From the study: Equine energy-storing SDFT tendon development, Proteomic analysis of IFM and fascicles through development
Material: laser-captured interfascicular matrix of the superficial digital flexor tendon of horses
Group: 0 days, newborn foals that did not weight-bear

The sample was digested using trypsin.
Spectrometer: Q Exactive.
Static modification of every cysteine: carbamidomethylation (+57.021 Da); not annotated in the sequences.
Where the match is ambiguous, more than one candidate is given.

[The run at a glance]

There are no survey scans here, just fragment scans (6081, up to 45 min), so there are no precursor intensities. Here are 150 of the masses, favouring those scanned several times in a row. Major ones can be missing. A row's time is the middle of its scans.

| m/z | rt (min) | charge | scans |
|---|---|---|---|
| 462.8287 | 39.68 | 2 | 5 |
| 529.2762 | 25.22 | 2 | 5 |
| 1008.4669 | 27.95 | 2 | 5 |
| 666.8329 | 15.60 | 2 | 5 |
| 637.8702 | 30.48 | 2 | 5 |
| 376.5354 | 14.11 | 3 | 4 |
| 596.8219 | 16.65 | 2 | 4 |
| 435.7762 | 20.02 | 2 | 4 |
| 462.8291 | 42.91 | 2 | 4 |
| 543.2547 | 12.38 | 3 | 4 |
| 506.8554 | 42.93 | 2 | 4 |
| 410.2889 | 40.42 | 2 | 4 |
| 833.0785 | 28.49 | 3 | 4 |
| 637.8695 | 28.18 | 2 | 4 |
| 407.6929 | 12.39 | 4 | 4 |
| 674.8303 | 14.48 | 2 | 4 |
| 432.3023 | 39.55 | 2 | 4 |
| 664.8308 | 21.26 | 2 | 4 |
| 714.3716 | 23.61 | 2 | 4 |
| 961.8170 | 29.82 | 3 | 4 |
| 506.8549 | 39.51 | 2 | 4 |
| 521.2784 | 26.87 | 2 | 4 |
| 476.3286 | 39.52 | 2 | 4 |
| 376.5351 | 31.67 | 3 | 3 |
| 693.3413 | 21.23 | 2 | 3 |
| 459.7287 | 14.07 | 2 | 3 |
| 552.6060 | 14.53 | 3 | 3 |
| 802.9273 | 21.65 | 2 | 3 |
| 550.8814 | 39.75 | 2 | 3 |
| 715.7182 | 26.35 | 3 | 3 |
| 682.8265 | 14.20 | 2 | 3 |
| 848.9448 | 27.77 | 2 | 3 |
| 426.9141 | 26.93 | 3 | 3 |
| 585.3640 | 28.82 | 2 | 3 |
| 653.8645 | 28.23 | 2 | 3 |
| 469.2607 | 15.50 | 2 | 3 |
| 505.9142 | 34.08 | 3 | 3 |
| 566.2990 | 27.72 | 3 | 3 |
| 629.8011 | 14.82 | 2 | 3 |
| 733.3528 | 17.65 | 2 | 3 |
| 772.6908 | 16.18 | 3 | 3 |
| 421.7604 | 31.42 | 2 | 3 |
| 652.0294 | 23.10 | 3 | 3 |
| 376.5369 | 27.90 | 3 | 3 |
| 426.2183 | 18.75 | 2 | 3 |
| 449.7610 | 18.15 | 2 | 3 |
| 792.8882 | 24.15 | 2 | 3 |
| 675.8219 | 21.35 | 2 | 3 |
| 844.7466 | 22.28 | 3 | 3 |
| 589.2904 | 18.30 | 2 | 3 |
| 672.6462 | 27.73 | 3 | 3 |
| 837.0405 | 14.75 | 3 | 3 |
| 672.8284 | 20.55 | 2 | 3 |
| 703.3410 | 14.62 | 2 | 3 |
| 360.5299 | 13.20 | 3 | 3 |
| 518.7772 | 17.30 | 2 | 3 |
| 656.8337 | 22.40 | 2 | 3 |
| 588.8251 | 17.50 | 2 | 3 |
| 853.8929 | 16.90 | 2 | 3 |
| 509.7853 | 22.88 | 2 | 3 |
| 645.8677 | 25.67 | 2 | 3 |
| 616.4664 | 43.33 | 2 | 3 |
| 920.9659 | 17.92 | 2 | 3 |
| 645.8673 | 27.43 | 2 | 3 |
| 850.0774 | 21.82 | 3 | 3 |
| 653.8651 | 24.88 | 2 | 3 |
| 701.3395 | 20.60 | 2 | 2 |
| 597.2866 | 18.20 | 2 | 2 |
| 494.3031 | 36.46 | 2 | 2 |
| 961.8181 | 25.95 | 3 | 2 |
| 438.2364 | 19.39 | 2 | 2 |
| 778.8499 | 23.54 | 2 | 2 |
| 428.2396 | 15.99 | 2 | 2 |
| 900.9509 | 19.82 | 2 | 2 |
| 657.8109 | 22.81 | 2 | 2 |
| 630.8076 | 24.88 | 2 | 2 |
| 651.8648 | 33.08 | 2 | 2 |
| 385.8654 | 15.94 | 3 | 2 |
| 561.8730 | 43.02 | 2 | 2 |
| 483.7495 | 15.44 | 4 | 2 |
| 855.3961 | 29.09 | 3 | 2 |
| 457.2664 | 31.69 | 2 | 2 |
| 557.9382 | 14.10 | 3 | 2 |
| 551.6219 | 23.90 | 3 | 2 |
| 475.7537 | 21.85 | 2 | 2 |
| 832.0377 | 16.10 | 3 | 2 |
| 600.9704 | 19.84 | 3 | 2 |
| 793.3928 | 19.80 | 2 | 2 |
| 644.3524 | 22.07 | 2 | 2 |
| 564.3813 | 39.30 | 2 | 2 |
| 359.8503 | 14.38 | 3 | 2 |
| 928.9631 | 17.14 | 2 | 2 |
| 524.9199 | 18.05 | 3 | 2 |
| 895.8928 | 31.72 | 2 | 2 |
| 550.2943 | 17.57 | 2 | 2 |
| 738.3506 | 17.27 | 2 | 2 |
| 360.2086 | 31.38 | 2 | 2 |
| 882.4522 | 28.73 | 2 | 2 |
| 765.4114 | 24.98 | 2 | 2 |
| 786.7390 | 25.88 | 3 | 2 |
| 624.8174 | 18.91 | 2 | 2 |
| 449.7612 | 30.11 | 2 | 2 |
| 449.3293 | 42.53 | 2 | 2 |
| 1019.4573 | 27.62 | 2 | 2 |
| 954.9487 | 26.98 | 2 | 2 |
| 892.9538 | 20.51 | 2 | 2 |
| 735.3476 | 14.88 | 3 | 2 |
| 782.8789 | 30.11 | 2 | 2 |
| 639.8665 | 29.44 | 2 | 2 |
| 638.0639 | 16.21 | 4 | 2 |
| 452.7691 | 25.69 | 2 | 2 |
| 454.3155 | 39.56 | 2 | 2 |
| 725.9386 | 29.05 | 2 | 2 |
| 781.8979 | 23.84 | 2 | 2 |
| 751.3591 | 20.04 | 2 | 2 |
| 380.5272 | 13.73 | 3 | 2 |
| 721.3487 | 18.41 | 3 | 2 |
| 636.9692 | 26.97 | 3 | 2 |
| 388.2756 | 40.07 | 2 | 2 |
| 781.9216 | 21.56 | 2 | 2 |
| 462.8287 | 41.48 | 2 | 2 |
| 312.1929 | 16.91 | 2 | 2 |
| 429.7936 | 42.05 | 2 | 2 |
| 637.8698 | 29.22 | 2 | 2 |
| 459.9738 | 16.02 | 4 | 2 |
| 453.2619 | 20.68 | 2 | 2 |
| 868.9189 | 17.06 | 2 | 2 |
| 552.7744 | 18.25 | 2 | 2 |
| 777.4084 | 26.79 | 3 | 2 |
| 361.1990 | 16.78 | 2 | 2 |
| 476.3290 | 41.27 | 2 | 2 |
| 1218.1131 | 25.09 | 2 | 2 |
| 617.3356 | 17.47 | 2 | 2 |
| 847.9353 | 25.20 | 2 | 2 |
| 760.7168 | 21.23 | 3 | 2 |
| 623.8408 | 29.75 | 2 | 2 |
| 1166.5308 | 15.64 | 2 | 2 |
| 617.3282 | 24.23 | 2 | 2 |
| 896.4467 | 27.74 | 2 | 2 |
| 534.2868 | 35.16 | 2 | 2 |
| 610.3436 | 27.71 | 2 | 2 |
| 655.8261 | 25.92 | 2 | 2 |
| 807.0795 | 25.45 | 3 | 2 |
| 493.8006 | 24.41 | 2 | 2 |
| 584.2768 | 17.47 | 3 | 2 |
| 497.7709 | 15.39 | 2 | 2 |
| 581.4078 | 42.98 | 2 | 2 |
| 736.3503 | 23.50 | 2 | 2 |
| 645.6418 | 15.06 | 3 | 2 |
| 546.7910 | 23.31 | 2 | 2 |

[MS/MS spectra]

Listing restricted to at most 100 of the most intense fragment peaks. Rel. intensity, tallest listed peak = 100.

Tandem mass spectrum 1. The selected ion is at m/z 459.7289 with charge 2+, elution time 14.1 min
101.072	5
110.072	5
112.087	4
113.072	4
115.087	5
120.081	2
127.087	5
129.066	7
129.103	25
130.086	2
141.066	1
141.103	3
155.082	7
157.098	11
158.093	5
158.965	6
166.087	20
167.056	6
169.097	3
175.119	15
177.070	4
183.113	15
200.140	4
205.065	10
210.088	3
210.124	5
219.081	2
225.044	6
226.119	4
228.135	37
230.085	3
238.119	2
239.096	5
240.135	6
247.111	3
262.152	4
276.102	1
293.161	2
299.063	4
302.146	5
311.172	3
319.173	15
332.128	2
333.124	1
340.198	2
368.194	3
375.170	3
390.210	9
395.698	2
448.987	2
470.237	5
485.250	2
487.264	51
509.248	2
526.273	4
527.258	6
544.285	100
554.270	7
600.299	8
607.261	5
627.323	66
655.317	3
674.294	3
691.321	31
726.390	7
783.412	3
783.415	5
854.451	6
Ion assignments: y1 +R 175.119; y2 +S 262.152; y3 +G 319.173; y4 +A 390.210; y5 +P 487.264; y6 +G 544.285; y7 +M[+15.9949] 691.321; y8++ +V 395.698; b2 +AG 129.066; b3 +V 228.135; b4 +M[+15.9949] 375.170; y1-NH3 158.093; y3-NH3 302.146; y5-NH3 470.237; y6-H2O 526.273; y6-NH3 527.258; y7-CH4SO 627.323; y7-NH3 674.294; y8-CH4SO 726.390; y9-CH4SO 783.412; b3-H2O 210.124; b4-CH4SO 311.172; b5-CH4SO 368.194; a2 101.072; a3 200.140; internal-GP-CO 127.087; internal-GV-CO 129.103; internal-PA-CO 141.103; internal-GP 155.082; internal-GV 157.098; internal-PA 169.097; internal-M[+15.9949]G-CO 177.070; internal-M[+15.9949]G 205.065; internal-GPA 226.119; internal-VM[+15.9949] 247.111; imm(R-NH3) 112.087
Suggested sequence: AGVM[+15.9949]GPAGSR, probability 99%

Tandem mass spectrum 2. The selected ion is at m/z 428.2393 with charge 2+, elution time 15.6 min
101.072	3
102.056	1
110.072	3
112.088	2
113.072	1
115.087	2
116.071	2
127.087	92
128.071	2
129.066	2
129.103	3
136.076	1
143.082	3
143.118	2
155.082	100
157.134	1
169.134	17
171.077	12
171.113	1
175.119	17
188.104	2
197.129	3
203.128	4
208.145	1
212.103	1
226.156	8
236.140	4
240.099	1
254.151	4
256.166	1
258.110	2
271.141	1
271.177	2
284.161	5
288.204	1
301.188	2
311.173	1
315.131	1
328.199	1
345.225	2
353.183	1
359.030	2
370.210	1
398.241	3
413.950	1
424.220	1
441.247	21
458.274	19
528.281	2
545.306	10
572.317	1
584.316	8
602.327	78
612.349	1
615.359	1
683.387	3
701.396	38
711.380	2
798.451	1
Ion assignments: y1 +R 175.119; y2 +L 288.204; y3 +G 345.225; y4 +P[+15.9949] 458.274; y5 +S 545.306; y6 +G 602.327; y7 +V 701.396; y8 +P 798.451; b2 +GP 155.082; b3 +V 254.151; b4 +G 311.173; y2-NH3 271.177; y3-NH3 328.199; y4-NH3 441.247; y5-NH3 528.281; y6-H2O 584.316; y7-H2O 683.387; b3-H2O 236.140; a2 127.087; a3 226.156; internal-P[+15.9949]G-CO 143.082; internal-GL-CO 143.118; internal-PV-CO 169.134; internal-P[+15.9949]G 171.077; internal-GL 171.113; internal-PV 197.129; internal-GSP[+15.9949]-H2O 240.099; internal-GSP[+15.9949] 258.110; internal-P[+15.9949]GL 284.161; internal-GSP[+15.9949]G 315.131; imm(R-NH3) 112.088
Suggested sequence: GPVGSP[+15.9949]GLR, probability 90%

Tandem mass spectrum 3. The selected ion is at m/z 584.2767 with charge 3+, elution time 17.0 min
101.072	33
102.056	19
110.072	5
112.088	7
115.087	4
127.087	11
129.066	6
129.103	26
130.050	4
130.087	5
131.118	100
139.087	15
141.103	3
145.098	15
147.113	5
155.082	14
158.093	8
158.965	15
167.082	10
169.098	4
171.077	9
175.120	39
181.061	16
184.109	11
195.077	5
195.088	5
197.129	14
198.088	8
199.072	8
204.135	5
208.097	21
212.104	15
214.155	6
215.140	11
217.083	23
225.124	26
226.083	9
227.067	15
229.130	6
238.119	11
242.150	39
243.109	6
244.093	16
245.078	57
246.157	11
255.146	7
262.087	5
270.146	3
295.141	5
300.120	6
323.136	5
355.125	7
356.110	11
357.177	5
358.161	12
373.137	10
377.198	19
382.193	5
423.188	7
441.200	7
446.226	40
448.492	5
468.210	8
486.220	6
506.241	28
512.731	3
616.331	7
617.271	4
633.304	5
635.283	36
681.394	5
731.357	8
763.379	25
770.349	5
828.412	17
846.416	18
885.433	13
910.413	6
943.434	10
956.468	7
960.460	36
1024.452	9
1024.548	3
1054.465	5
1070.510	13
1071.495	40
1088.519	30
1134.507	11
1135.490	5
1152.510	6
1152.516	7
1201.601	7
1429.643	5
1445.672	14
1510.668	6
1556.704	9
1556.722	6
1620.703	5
Ion assignments: y1 +R 175.120; y2 +A 246.157; y3 +M 377.198; y4 +E 506.241; y5 +E 635.283; y6 +K 763.379; y6++ 382.193; y7 +M[+15.9949] 910.413; y8 +N 1024.452; y8++ 512.731; y9 +Q 1152.516; y10++ +I 633.304; b2 +LQ 242.150; b3 +D 357.177; b4 +E 486.220; y1-NH3 158.093; y2-NH3 229.130; y5-H2O 617.271; y7-CH4SO 846.416; y8-CH4SO 960.460; y9-CH4SO 1088.519; y9-H2O 1134.507; y9-NH3 1135.490; y10-CH4SO 1201.601; y12-CH4SO 1445.672; y13-NH3 1620.703; b2-NH3 225.124; b4-H2O 468.210; a2 214.155; internal-QDE-H2O 355.125; internal-DEI 358.161; internal-QDE 373.137; imm(Q) 101.072; imm(E) 102.056; imm(R-NH3) 112.088
Suggested sequence: LQDEIQNM[+15.9949]KEEMAR, probability 99%

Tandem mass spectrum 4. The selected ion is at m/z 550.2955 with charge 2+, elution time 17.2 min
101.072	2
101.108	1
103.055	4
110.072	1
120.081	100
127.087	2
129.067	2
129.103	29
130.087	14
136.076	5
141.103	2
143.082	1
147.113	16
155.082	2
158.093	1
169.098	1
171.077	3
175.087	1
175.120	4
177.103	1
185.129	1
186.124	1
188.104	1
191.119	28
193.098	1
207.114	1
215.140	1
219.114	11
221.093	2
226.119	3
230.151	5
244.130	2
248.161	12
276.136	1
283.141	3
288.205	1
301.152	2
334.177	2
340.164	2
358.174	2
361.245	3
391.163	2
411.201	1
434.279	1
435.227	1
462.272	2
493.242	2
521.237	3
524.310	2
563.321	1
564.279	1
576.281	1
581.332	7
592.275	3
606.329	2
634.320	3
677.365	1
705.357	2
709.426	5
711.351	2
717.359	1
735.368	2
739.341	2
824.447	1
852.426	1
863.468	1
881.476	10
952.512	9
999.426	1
Ion assignments: y1 +K 147.113; y2 +T 248.161; y3 +L 361.245; y4 +Y 524.310; y5 +G 581.332; y6 +K 709.426; y7 +D 824.447; y8 +G 881.476; y9 +A 952.512; b2 +FA 219.114; b3 +G 276.136; b4 +D 391.163; b6 +KG 576.281; b7 +Y 739.341; b8 +L 852.426; y1-H2O 129.103; y1-NH3 130.087; y2-H2O 230.151; y5-H2O 563.321; y8-H2O 863.468; a2 191.119; a7 711.351; internal-AG-CO 101.072; internal-AG 129.067; internal-KG 186.124; internal-GY-CO 193.098; internal-LT 215.140; internal-GY 221.093; internal-DK 244.130; internal-GDK 301.152; internal-GYL 334.177; internal-GDKG 358.174; internal-GYLT 435.227; internal-KGYL 462.272; imm(K) 101.108; imm(F) 120.081; imm(Y) 136.076
Suggested sequence: FAGDKGYLTK, probability 99%

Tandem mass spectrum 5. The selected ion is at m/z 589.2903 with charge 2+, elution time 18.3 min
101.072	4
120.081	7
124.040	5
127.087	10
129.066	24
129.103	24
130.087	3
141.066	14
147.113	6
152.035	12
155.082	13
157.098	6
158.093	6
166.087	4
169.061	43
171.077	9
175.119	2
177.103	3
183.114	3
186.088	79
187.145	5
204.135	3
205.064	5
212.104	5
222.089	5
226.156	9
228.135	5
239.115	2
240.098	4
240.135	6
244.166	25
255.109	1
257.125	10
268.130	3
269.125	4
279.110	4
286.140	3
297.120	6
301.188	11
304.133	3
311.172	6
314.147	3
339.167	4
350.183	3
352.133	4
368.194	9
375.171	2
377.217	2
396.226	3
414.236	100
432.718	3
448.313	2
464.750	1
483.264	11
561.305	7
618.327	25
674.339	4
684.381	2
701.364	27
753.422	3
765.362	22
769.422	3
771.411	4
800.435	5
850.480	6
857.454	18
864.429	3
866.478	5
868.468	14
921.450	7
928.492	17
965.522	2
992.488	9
Ion assignments: y1 +K 147.113; y2 +P 244.166; y3 +G 301.188; y4 +P[+15.9949] 414.236; y5 +F 561.305; y6 +G 618.327; y7 +M[+15.9949] 765.362; y8 +V 864.429; y8++ 432.718; y9 +G 921.450; y10 +A 992.488; b2 +GQ 186.088; b3 +A 257.125; b4 +G 314.147; y1-H2O 129.103; y1-NH3 130.087; y2-H2O 226.156; y4-H2O 396.226; y7-CH4SO 701.364; y8-CH4SO 800.435; y9-CH4SO 857.454; y10-CH4SO 928.492; b2-NH3 169.061; b3-H2O 239.115; b3-NH3 240.098; b4-NH3 297.120; a2 158.093; internal-GP-CO 127.087; internal-AG 129.066; internal-GP 155.082; internal-GV 157.098; internal-P[+15.9949]G 171.077; internal-M[+15.9949]G 205.064; internal-AGV 228.135; internal-P[+15.9949]GP 268.130; internal-GVM[+15.9949] 304.133; internal-M[+15.9949]GF 352.133; internal-AGVM[+15.9949] 375.171; imm(Q) 101.072; imm(F) 120.081
Suggested sequence: GQAGVM[+15.9949]GFP[+15.9949]GPK, probability 90%

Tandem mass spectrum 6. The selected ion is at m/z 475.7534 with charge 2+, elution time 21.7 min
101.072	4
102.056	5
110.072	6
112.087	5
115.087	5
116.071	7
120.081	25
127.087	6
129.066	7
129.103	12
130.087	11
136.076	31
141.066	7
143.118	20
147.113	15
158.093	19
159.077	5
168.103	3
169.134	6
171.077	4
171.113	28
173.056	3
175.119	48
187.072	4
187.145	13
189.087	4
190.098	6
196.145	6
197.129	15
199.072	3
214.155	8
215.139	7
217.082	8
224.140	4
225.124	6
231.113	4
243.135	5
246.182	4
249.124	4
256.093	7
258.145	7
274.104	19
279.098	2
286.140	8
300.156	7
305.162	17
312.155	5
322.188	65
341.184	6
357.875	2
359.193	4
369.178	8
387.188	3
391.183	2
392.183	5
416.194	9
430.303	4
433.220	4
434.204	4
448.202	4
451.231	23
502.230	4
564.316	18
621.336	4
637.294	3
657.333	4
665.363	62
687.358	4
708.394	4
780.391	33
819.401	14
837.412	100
Ion assignments: y1 +R 175.119; y2 +F 322.188; y3 +E 451.231; y4 +I 564.316; y5 +T 665.363; y6 +D 780.391; y7 +G 837.412; b2 +IG 171.113; b3 +D 286.140; b4 +T 387.188; y1-NH3 158.093; y2-NH3 305.162; y3-H2O 433.220; y3-NH3 434.204; y7-H2O 819.401; b4-H2O 369.178; a2 143.118; a3 258.145; a4 359.193; internal-GD 173.056; internal-TI-CO 187.145; internal-DT-CO 189.087; internal-TI-H2O 197.129; internal-DT-H2O 199.072; internal-TI 215.139; internal-DT 217.082; internal-IE-H2O 225.124; internal-IE 243.135; internal-GDT-H2O 256.093; internal-GDT 274.104; imm(E) 102.056; imm(R-NH3) 112.087; imm(F) 120.081
Suggested sequence: IGDTIEFR, probability 99%

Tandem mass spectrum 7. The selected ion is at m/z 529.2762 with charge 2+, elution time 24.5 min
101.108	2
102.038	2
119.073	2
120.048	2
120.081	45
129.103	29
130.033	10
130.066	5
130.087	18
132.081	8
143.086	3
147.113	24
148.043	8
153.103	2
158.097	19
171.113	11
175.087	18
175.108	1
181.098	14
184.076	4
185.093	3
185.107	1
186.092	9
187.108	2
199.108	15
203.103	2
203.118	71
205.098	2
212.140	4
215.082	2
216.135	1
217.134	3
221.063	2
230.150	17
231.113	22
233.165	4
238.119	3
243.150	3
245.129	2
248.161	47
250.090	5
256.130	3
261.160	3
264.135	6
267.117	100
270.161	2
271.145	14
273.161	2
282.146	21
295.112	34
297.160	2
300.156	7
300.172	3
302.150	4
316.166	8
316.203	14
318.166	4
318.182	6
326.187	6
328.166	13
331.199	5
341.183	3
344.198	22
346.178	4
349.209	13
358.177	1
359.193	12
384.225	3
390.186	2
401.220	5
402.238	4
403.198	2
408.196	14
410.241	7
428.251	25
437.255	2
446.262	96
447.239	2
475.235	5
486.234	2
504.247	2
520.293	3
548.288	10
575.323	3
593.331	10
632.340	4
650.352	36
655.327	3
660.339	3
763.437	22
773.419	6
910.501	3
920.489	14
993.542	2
Ion assignments: y1 +K 147.113; y2 +T 248.161; y3 +T 349.209; y4 +P 446.262; y5 +F 593.331; y6 +G 650.352; y7 +L 763.437; y8 +F 910.501; b2 +M[+15.9949]F 295.112; b3 +L 408.196; y1-H2O 129.103; y1-NH3 130.087; y2-H2O 230.150; y3-H2O 331.199; y4-H2O 428.251; y5-H2O 575.323; y6-H2O 632.340; y8-NH3++ 447.239; b2-CH4SO 231.113; b3-CH4SO 344.198; b3-H2O 390.186; b4-CH4SO 401.220; b5-CH4SO 548.288; a1 120.048; a2 267.117; internal-LG 171.113; internal-TT-CO 175.108; internal-PT-H2O 181.098; internal-TT-H2O 185.093; internal-PT 199.108; internal-TT 203.103; internal-GF 205.098; internal-FP-CO 217.134; internal-FL-CO 233.165; internal-FP 245.129; internal-FL 261.160; internal-PTT-H2O 282.146; internal-PTT 300.156; internal-GFP 302.150; internal-FLG 318.182; internal-FPT-H2O 328.166; internal-FPT 346.178; internal-GFPT 403.198; imm(K) 101.108; imm(F) 120.081
Suggested sequence: M[+15.9949]FLGFPTTK, probability 99%

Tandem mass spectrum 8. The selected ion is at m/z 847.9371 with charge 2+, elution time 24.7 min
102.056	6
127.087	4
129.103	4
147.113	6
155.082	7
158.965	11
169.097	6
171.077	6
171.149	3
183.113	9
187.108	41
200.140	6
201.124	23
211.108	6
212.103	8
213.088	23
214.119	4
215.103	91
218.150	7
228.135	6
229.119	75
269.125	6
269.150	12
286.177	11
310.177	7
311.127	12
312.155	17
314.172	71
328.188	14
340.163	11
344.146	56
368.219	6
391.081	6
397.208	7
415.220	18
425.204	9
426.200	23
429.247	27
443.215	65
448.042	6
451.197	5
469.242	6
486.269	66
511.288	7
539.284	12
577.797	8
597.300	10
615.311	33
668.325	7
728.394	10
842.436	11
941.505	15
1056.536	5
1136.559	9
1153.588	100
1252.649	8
Ion assignments: y1 +K 147.113; y2 +A 218.150; y4 +PN 429.247; y5 +G 486.269; y6 +E 615.311; y7 +I 728.394; y8 +N 842.436; y9 +V 941.505; y10 +D 1056.536; y11 +P 1153.588; y12 +V 1252.649; b2 +VD 215.103; b3 +V 314.172; b4 +E 443.215; y1-H2O 129.103; y2-H2O 200.140; y2-NH3 201.124; y5-NH3 469.242; y6-H2O 597.300; y11-NH3 1136.559; b4-H2O 425.204; a2 187.108; a3 286.177; a4 415.220; internal-GP-CO 127.087; internal-GP 155.082; internal-VE-H2O 211.108; internal-PN 212.103; internal-PD 213.088; internal-VN 214.119; internal-NI 228.135; internal-VE 229.119; internal-GPN 269.125; internal-VEV-H2O 310.177; internal-VPD 312.155; internal-VEV 328.188; internal-GPNA 340.163; internal-DVE 344.146; internal-IEGP 397.208; internal-PDVN 426.200; internal-PDVNI 539.284; internal-PDVNIE 668.325; imm(E) 102.056
Suggested sequence: VDVEVPDVNIEGPNAK, probability 99%

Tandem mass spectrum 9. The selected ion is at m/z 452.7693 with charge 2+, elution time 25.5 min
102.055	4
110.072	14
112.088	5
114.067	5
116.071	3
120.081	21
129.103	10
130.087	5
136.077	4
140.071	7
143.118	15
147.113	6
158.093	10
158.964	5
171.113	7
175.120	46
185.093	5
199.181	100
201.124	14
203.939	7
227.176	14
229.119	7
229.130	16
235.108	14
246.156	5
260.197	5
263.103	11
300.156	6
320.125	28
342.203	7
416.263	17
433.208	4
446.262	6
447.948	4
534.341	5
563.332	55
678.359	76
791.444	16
Ion assignments: y1 +R 175.120; y2 +A 246.156; y4 +GL 416.263; y5 +F 563.332; y6 +D 678.359; y7 +I 791.444; b2 +LI 227.176; b3 +D 342.203; y1-NH3 158.093; y2-NH3 229.130; a2 199.181; internal-GL-CO 143.118; internal-GL 171.113; internal-ID-CO 201.124; internal-ID 229.119; internal-DF-CO 235.108; internal-DF 263.103; internal-DFG 320.125; internal-IDFG 433.208; imm(R-NH3) 112.088; imm(F) 120.081
Suggested sequence: LIDFGLAR, probability 70%; ILDFGLAR, probability 25%
Mass alone cannot separate the I and L versions.

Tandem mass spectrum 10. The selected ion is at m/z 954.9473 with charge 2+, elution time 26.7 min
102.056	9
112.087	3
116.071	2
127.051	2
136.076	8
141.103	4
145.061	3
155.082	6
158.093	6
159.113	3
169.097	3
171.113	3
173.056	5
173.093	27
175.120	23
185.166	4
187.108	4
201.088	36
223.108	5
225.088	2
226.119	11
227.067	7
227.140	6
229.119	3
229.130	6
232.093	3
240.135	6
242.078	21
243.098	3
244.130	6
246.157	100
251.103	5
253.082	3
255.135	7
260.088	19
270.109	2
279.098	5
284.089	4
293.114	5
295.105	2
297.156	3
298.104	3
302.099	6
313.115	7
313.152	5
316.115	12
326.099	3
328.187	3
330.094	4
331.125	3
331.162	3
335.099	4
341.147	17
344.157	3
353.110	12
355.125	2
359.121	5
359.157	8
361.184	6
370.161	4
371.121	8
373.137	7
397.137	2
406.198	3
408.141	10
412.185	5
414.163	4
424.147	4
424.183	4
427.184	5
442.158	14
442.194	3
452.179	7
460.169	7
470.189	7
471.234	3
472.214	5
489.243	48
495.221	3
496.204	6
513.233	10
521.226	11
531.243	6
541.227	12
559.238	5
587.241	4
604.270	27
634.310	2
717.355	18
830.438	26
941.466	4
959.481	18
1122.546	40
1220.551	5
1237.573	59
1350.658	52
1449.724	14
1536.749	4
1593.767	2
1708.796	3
Ion assignments: y1 +R 175.120; y2 +A 246.157; y3 +D 361.184; y4 +Q 489.243; y5 +D 604.270; y6 +I 717.355; y7 +L 830.438; y8 +E 959.481; y9 +Y 1122.546; y10 +D 1237.573; y11 +I 1350.658; y12 +V 1449.724; y13 +S 1536.749; y14 +G 1593.767; y15 +D 1708.796; b2 +AE 201.088; b3 +D 316.115; b4 +G 373.137; b5 +S 460.169; b6 +V 559.238; y1-NH3 158.093; y2-NH3 229.130; y3-NH3 344.157; y4-H2O 471.234; y4-NH3 472.214; y5-NH3 587.241; y8-H2O 941.466; y10-NH3 1220.551; b3-H2O 298.104; b4-H2O 355.125; b5-H2O 442.158; b6-H2O 541.227; a2 173.093; a6 531.243; internal-GS-H2O 127.051; internal-GS 145.061; internal-SV-CO 159.113; internal-SV-H2O 169.097; internal-DG 173.056; internal-SV 187.108; internal-GSV-H2O 226.119; internal-ID 229.119; internal-DGS-H2O 242.078; internal-GSV 244.130; internal-DY-CO 251.103; internal-DGS 260.088; internal-DY 279.098; internal-EDG-H2O 284.089; internal-YE 293.114; internal-EDG 302.099; internal-VID 328.187; internal-DQD 359.121; internal-DGSV 359.157; internal-YEL 406.198; internal-DYE 408.141; internal-IDYE 521.226; imm(E) 102.056; imm(R-NH3) 112.087; imm(Y) 136.076
Suggested sequence: AEDGSVIDYELIDQDAR, probability 99%

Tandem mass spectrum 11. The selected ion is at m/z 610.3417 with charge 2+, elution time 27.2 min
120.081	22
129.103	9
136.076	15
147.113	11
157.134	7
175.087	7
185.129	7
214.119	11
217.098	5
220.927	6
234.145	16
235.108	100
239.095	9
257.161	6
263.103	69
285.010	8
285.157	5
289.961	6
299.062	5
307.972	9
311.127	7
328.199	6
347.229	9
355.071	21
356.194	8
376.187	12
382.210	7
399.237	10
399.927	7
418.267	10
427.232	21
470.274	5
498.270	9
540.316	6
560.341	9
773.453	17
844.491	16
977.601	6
Ion assignments: y1 +K 147.113; y2 +S 234.145; y3 +I 347.229; y4 +A 418.267; y6 +AA 560.341; y9 +GGV 773.453; y10 +A 844.491; b2 +DF 263.103; b3 +L 376.187; y1-H2O 129.103; a2 235.108; internal-LA-CO 157.134; internal-LA 185.129; internal-GGV 214.119; internal-AGGV 285.157; imm(F) 120.081
Suggested sequence: DFLAGGVAAAISK, probability 99%

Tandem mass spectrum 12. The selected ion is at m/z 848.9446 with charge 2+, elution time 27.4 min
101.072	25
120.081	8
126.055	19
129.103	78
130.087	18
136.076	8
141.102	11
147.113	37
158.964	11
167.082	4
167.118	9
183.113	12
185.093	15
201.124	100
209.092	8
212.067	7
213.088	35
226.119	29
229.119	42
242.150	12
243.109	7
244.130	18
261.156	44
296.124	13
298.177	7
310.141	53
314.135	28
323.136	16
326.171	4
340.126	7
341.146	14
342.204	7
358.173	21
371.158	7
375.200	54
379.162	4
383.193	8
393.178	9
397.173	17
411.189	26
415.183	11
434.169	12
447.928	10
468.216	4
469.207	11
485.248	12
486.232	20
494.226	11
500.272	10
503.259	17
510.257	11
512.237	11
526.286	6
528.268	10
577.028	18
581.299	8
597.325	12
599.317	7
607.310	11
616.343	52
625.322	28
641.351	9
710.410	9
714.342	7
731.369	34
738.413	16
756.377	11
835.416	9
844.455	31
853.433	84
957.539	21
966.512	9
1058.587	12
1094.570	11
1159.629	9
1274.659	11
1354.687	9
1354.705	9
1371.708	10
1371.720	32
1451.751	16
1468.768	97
Ion assignments: y1 +K 147.113; y2 +N 261.156; y3 +N 375.200; y4 +Q 503.259; y5 +L 616.343; y6 +D 731.369; y7 +L 844.455; y8 +L 957.539; y9 +T 1058.587; y10 +T 1159.629; y11 +D 1274.659; y12 +P 1371.708; y13 +P 1468.768; b2 +DL 229.119; b3 +P 326.171; b8 853.433; b9 +L 966.512; y1-H2O 129.103; y1-NH3 130.087; y2-NH3 244.130; y3-NH3 358.173; y4-H2O 485.248; y4-NH3 486.232; y5-NH3 599.317; y6-NH3 714.342; y12-NH3 1354.687; y13-NH3 1451.751; b8-H2O 835.416; a2 201.124; a3 298.177; internal-PD-CO 185.093; internal-PD 213.088; internal-LQ 242.150; internal-QN 243.109; internal-PDT-H2O 296.124; internal-PPD 310.141; internal-PDT 314.135; internal-LLD 342.204; internal-PPDT 411.189; internal-PDTT 415.183; internal-PPDTT 512.237; internal-PDTTL 528.268; internal-PPDTTL 625.322; internal-PDTTLL 641.351; imm(Q) 101.072
Suggested sequence: DLPPDTTLLDLQNNK, probability 99%

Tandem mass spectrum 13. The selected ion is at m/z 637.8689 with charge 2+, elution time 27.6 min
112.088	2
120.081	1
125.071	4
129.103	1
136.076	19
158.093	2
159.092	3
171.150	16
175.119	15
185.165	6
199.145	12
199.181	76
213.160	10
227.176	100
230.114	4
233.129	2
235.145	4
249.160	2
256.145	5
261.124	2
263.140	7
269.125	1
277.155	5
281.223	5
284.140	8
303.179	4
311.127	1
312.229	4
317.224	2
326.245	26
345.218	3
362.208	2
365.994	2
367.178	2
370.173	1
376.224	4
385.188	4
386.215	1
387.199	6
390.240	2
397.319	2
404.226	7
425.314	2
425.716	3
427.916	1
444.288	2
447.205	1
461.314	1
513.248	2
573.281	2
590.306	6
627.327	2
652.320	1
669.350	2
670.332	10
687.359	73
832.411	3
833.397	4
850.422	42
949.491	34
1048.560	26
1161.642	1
Ion assignments: y1 +R 175.119; y2 +Q 303.179; y3 +T 404.226; y4 +W 590.306; y5 +P 687.359; y6 +Y 850.422; y6++ 425.716; y7 +V 949.491; y8 +V 1048.560; y9 +L 1161.642; b2 +LL 227.176; b3 +V 326.245; b4 +V 425.314; y1-NH3 158.093; y3-H2O 386.215; y3-NH3 387.199; y4-NH3 573.281; y5-H2O 669.350; y5-NH3 670.332; y6-H2O 832.411; y6-NH3 833.397; a2 199.181; a4 397.319; internal-VV-CO 171.150; internal-LV-CO 185.165; internal-VV 199.145; internal-LV 213.160; internal-TQ 230.114; internal-YP-CO 233.129; internal-VY-CO 235.145; internal-PW-CO 256.145; internal-YP 261.124; internal-VY 263.140; internal-PW 284.140; internal-LVV 312.229; internal-VVY 362.208; internal-PWT-H2O 367.178; internal-PWT 385.188; internal-YPW 447.205; internal-PWTQ 513.248; imm(R-NH3) 112.088; imm(Y) 136.076; imm(W) 159.092
Suggested sequence: LLVVYPWTQR, probability 99%

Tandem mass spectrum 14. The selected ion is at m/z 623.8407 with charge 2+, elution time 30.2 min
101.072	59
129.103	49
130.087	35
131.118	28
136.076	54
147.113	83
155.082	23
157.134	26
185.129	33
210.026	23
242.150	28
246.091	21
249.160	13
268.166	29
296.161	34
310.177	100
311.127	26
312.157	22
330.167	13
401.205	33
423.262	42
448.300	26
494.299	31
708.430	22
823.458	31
Ion assignments: y1 +K 147.113; y2 +Y 310.177; y3 +L 423.262; y4 +A 494.299; y6 +TL 708.430; y7 +D 823.458; b3 +[-17.0265]-QAL 296.161; y1-H2O 129.103; y1-NH3 130.087; a2 155.082; a3 268.166; internal-AL-CO 157.134; internal-AL 185.129; internal-LQ 242.150; internal-DTL-H2O 312.157; internal-DTL 330.167; internal-DTLA 401.205; imm(Q) 101.072; imm(Y) 136.076
Suggested sequence: [-17.0265]-QALQDTLALYK, probability 99%

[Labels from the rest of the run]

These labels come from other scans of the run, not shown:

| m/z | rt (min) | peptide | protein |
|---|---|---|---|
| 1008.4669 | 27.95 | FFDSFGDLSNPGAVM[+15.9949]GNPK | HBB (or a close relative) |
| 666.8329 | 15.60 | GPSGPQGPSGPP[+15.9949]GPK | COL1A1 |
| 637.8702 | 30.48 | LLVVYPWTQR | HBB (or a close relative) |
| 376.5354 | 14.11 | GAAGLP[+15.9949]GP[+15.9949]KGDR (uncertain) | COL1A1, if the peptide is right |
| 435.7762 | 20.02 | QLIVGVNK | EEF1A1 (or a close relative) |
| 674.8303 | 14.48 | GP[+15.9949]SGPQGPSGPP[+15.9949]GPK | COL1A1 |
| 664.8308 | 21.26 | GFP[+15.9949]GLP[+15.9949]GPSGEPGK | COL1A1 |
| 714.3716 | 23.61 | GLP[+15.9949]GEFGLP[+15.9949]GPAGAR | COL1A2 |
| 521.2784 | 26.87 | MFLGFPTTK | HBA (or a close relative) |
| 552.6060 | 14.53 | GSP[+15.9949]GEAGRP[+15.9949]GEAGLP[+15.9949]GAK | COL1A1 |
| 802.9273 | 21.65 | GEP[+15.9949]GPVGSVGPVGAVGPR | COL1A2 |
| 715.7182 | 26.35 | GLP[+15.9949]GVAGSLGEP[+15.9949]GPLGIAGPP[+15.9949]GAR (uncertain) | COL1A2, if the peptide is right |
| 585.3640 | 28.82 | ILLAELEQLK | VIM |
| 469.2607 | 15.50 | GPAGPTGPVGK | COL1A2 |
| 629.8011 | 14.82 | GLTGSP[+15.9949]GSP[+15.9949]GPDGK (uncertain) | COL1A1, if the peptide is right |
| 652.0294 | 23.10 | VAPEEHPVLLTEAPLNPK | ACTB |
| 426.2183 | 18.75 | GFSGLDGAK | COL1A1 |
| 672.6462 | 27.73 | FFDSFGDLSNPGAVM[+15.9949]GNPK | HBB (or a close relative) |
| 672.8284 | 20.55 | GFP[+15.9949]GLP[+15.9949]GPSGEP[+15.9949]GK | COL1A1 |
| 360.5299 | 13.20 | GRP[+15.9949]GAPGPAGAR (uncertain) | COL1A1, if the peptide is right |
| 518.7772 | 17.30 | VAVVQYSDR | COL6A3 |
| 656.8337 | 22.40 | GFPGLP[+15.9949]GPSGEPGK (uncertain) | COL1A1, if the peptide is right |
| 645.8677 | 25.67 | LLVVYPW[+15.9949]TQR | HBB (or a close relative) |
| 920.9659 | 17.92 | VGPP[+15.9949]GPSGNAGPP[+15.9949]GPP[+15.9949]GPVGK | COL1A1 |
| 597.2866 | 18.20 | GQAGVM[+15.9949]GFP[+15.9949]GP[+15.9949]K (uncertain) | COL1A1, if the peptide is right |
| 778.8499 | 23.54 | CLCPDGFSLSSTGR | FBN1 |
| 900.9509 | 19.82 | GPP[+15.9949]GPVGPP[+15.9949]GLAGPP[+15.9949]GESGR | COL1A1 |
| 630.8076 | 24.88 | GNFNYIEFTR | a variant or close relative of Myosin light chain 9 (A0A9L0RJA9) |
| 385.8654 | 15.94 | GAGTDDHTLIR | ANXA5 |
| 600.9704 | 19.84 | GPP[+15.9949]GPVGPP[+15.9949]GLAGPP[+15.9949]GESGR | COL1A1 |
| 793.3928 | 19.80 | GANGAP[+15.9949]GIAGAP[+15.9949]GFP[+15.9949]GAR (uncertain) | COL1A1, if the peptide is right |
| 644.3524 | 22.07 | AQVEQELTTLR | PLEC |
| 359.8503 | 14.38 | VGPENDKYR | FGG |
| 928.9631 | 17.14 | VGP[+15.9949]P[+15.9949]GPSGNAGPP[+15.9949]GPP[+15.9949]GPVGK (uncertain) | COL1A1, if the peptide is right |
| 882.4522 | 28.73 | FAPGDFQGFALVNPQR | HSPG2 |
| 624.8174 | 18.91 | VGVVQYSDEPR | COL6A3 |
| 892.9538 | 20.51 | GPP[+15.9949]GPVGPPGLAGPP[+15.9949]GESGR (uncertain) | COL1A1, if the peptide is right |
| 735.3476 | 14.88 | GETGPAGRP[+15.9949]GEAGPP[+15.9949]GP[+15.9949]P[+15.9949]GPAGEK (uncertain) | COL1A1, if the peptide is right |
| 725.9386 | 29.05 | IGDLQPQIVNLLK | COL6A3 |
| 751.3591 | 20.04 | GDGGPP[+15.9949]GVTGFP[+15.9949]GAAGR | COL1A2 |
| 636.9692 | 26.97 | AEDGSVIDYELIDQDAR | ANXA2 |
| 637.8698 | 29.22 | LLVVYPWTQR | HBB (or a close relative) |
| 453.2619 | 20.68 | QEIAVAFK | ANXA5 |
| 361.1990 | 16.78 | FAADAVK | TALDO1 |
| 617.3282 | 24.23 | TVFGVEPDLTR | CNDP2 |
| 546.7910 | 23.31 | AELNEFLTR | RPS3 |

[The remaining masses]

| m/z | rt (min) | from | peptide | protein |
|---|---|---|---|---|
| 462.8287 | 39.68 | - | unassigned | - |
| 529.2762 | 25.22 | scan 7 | M[+15.9949]FLGFPTTK | HBA (or a close relative) |
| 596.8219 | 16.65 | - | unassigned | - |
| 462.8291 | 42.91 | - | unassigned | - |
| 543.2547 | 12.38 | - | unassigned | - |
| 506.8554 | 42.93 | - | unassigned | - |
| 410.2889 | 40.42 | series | probably a PEG-type polymer or detergent, one of a series with steps of C2H4O | - |
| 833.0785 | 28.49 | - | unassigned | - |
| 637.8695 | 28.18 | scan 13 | LLVVYPWTQR | HBB (or a close relative) |
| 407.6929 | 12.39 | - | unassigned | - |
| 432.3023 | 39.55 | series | probably a PEG-type polymer or detergent, one of a series with steps of C2H4O | - |
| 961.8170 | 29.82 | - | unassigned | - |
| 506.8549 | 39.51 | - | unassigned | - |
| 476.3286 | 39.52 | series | probably a PEG-type polymer or detergent, one of a series with steps of C2H4O | - |
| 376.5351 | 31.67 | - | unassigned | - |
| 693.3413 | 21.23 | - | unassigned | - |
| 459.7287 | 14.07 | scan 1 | AGVM[+15.9949]GPAGSR | COL1A2 |
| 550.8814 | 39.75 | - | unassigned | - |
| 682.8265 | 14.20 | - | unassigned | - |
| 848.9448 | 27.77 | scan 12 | DLPPDTTLLDLQNNK | DCN |
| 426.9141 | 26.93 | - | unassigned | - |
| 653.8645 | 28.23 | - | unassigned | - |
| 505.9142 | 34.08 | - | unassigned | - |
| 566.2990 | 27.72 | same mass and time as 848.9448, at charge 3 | DLPPDTTLLDLQNNK | DCN |
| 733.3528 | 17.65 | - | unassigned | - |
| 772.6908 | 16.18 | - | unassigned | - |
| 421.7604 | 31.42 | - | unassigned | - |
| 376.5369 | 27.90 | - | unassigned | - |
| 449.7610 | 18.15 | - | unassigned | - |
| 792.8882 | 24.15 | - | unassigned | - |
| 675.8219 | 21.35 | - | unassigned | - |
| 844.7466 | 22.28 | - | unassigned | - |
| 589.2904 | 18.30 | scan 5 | GQAGVM[+15.9949]GFP[+15.9949]GPK | COL1A1 |
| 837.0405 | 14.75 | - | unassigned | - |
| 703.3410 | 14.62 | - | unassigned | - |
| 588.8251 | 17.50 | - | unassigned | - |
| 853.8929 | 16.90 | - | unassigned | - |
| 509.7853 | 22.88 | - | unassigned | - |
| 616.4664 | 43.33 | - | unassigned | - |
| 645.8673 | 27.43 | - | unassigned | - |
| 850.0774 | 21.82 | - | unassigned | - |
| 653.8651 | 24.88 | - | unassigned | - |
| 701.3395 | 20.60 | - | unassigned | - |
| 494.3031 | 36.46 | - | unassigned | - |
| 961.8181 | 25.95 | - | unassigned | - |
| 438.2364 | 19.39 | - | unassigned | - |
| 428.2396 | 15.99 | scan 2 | GPVGSP[+15.9949]GLR | COL4A2 |
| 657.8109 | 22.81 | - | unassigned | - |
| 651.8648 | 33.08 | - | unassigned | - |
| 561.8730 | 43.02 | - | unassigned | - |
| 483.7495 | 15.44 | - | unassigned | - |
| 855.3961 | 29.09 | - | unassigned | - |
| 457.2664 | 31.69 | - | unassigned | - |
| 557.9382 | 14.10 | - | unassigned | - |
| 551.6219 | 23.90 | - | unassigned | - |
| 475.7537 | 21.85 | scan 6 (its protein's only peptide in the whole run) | IGDTIEFR | CYB5R3 (rests on one peptide) |
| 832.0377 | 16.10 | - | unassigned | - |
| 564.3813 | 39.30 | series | probably a PEG-type polymer or detergent, one of a series with steps of C2H4O | - |
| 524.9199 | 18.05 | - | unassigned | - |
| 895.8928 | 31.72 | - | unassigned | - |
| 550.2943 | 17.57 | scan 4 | FAGDKGYLTK | Protein S100-A10 (A0A9L0TBL5) |
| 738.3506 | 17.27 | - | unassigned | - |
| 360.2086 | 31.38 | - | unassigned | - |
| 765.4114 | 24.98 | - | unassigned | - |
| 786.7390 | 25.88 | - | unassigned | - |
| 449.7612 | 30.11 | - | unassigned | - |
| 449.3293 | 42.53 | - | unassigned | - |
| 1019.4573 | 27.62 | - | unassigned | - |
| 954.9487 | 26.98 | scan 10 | AEDGSVIDYELIDQDAR | ANXA2 |
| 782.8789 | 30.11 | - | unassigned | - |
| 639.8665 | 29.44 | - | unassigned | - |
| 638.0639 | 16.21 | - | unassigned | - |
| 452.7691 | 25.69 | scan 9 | LIDFGLAR (I or L uncertain) | MYLK |
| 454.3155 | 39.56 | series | probably a PEG-type polymer or detergent, one of a series with steps of C2H4O | - |
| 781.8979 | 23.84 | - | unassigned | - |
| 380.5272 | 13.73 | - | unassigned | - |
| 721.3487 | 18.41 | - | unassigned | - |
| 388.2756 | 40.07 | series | probably a PEG-type polymer or detergent, one of a series with steps of C2H4O | - |
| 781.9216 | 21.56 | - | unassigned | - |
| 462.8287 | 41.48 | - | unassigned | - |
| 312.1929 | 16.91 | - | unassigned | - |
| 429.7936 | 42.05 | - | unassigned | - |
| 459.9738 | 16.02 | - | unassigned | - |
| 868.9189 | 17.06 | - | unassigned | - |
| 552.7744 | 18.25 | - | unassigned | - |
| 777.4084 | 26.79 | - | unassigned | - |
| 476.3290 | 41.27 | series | probably a PEG-type polymer or detergent, one of a series with steps of C2H4O | - |
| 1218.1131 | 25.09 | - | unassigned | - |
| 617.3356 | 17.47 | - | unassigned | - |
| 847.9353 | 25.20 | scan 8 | VDVEVPDVNIEGPNAK | AHNAK |
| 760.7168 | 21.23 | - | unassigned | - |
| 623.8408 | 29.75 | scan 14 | [-17.0265]-QALQDTLALYK | SPTBN1 |
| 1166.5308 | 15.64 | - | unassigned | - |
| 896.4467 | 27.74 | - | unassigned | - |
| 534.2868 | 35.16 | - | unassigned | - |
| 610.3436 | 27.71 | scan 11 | DFLAGGVAAAISK | SLC25A5 |
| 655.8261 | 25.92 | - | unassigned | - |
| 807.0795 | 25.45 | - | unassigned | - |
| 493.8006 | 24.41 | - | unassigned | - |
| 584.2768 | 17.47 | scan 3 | LQDEIQNM[+15.9949]KEEMAR | VIM |
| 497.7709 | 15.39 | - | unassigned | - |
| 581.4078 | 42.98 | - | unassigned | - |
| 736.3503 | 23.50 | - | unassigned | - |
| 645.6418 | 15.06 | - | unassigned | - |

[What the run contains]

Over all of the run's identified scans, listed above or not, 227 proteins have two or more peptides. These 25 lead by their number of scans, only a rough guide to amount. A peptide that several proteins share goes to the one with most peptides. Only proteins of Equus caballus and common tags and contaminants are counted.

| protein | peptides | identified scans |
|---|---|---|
| Collagen type I alpha 1 chain (COL1A1, A0A9L0RB71) | 41 | 152 |
| Collagen type I alpha 2 chain (COL1A2, F6RTI8) | 43 | 76 |
| Collagen alpha-3(VI) chain (COL6A3, A0A5F5PTP6) | 64 | 74 |
| AHNAK nucleoprotein (AHNAK, A0A3Q2HJF2) | 68 | 69 |
| Collagen type III alpha 1 chain (COL3A1, A0A9L0T3T3) | 37 | 60 |
| Vimentin (VIM, F7B5C4) | 37 | 54 |
| Filamin A (FLNA, F7BH02) | 48 | 50 |
| Prelamin-A/C (LMNA, A0A9L0R6R8) | 38 | 43 |
| Actin, cytoplasmic 1 (ACTB, P60708) | 23 | 43 |
| Plectin (PLEC, A0A9L0RSR0) | 41 | 41 |
| Collagen alpha-1(XIV) chain (COL14A1, A0A9L0RD15) | 30 | 35 |
| Hemoglobin subunit beta (HBB, P02062) | 9 | 34 |
| Basement membrane-specific heparan sulfate proteoglycan core protein (HSPG2, F7DMY7) | 29 | 33 |
| Myosin-9 (MYH9, F6X485) | 30 | 31 |
| Hemoglobin subunit alpha (HBA, P01958) | 8 | 29 |
| Annexin (ANXA2, A0A9L0RJG1) | 21 | 28 |
| Fibrillin-1 (FBN1, F7CKI7) | 25 | 25 |
| Keratin, type I cytoskeletal 10 (KRT10, P13645, Homo sapiens), a common contaminant | 18 | 24 |
| Albumin (ALB, P35747) | 22 | 23 |
| F-actin cross-linking protein (ACTN4, A0A3Q2I5S8) | 20 | 23 |
| Keratin, type II cytoskeletal 1 (KRT1, P04264, Homo sapiens), a common contaminant | 18 | 21 |
| Collagen alpha-2(VI) chain (COL6A2, A0A9L0T114) | 18 | 21 |
| Spectrin alpha chain, non-erythrocytic 1 (SPTAN1, F6UPM7) | 19 | 19 |
| Collagen alpha-1(XII) chain (COL12A1, A0A3Q2HPX3) | 18 | 19 |
| Keratin, type II cytoskeletal 2 epidermal (KRT2, P35908, Homo sapiens), a common contaminant | 18 | 18 |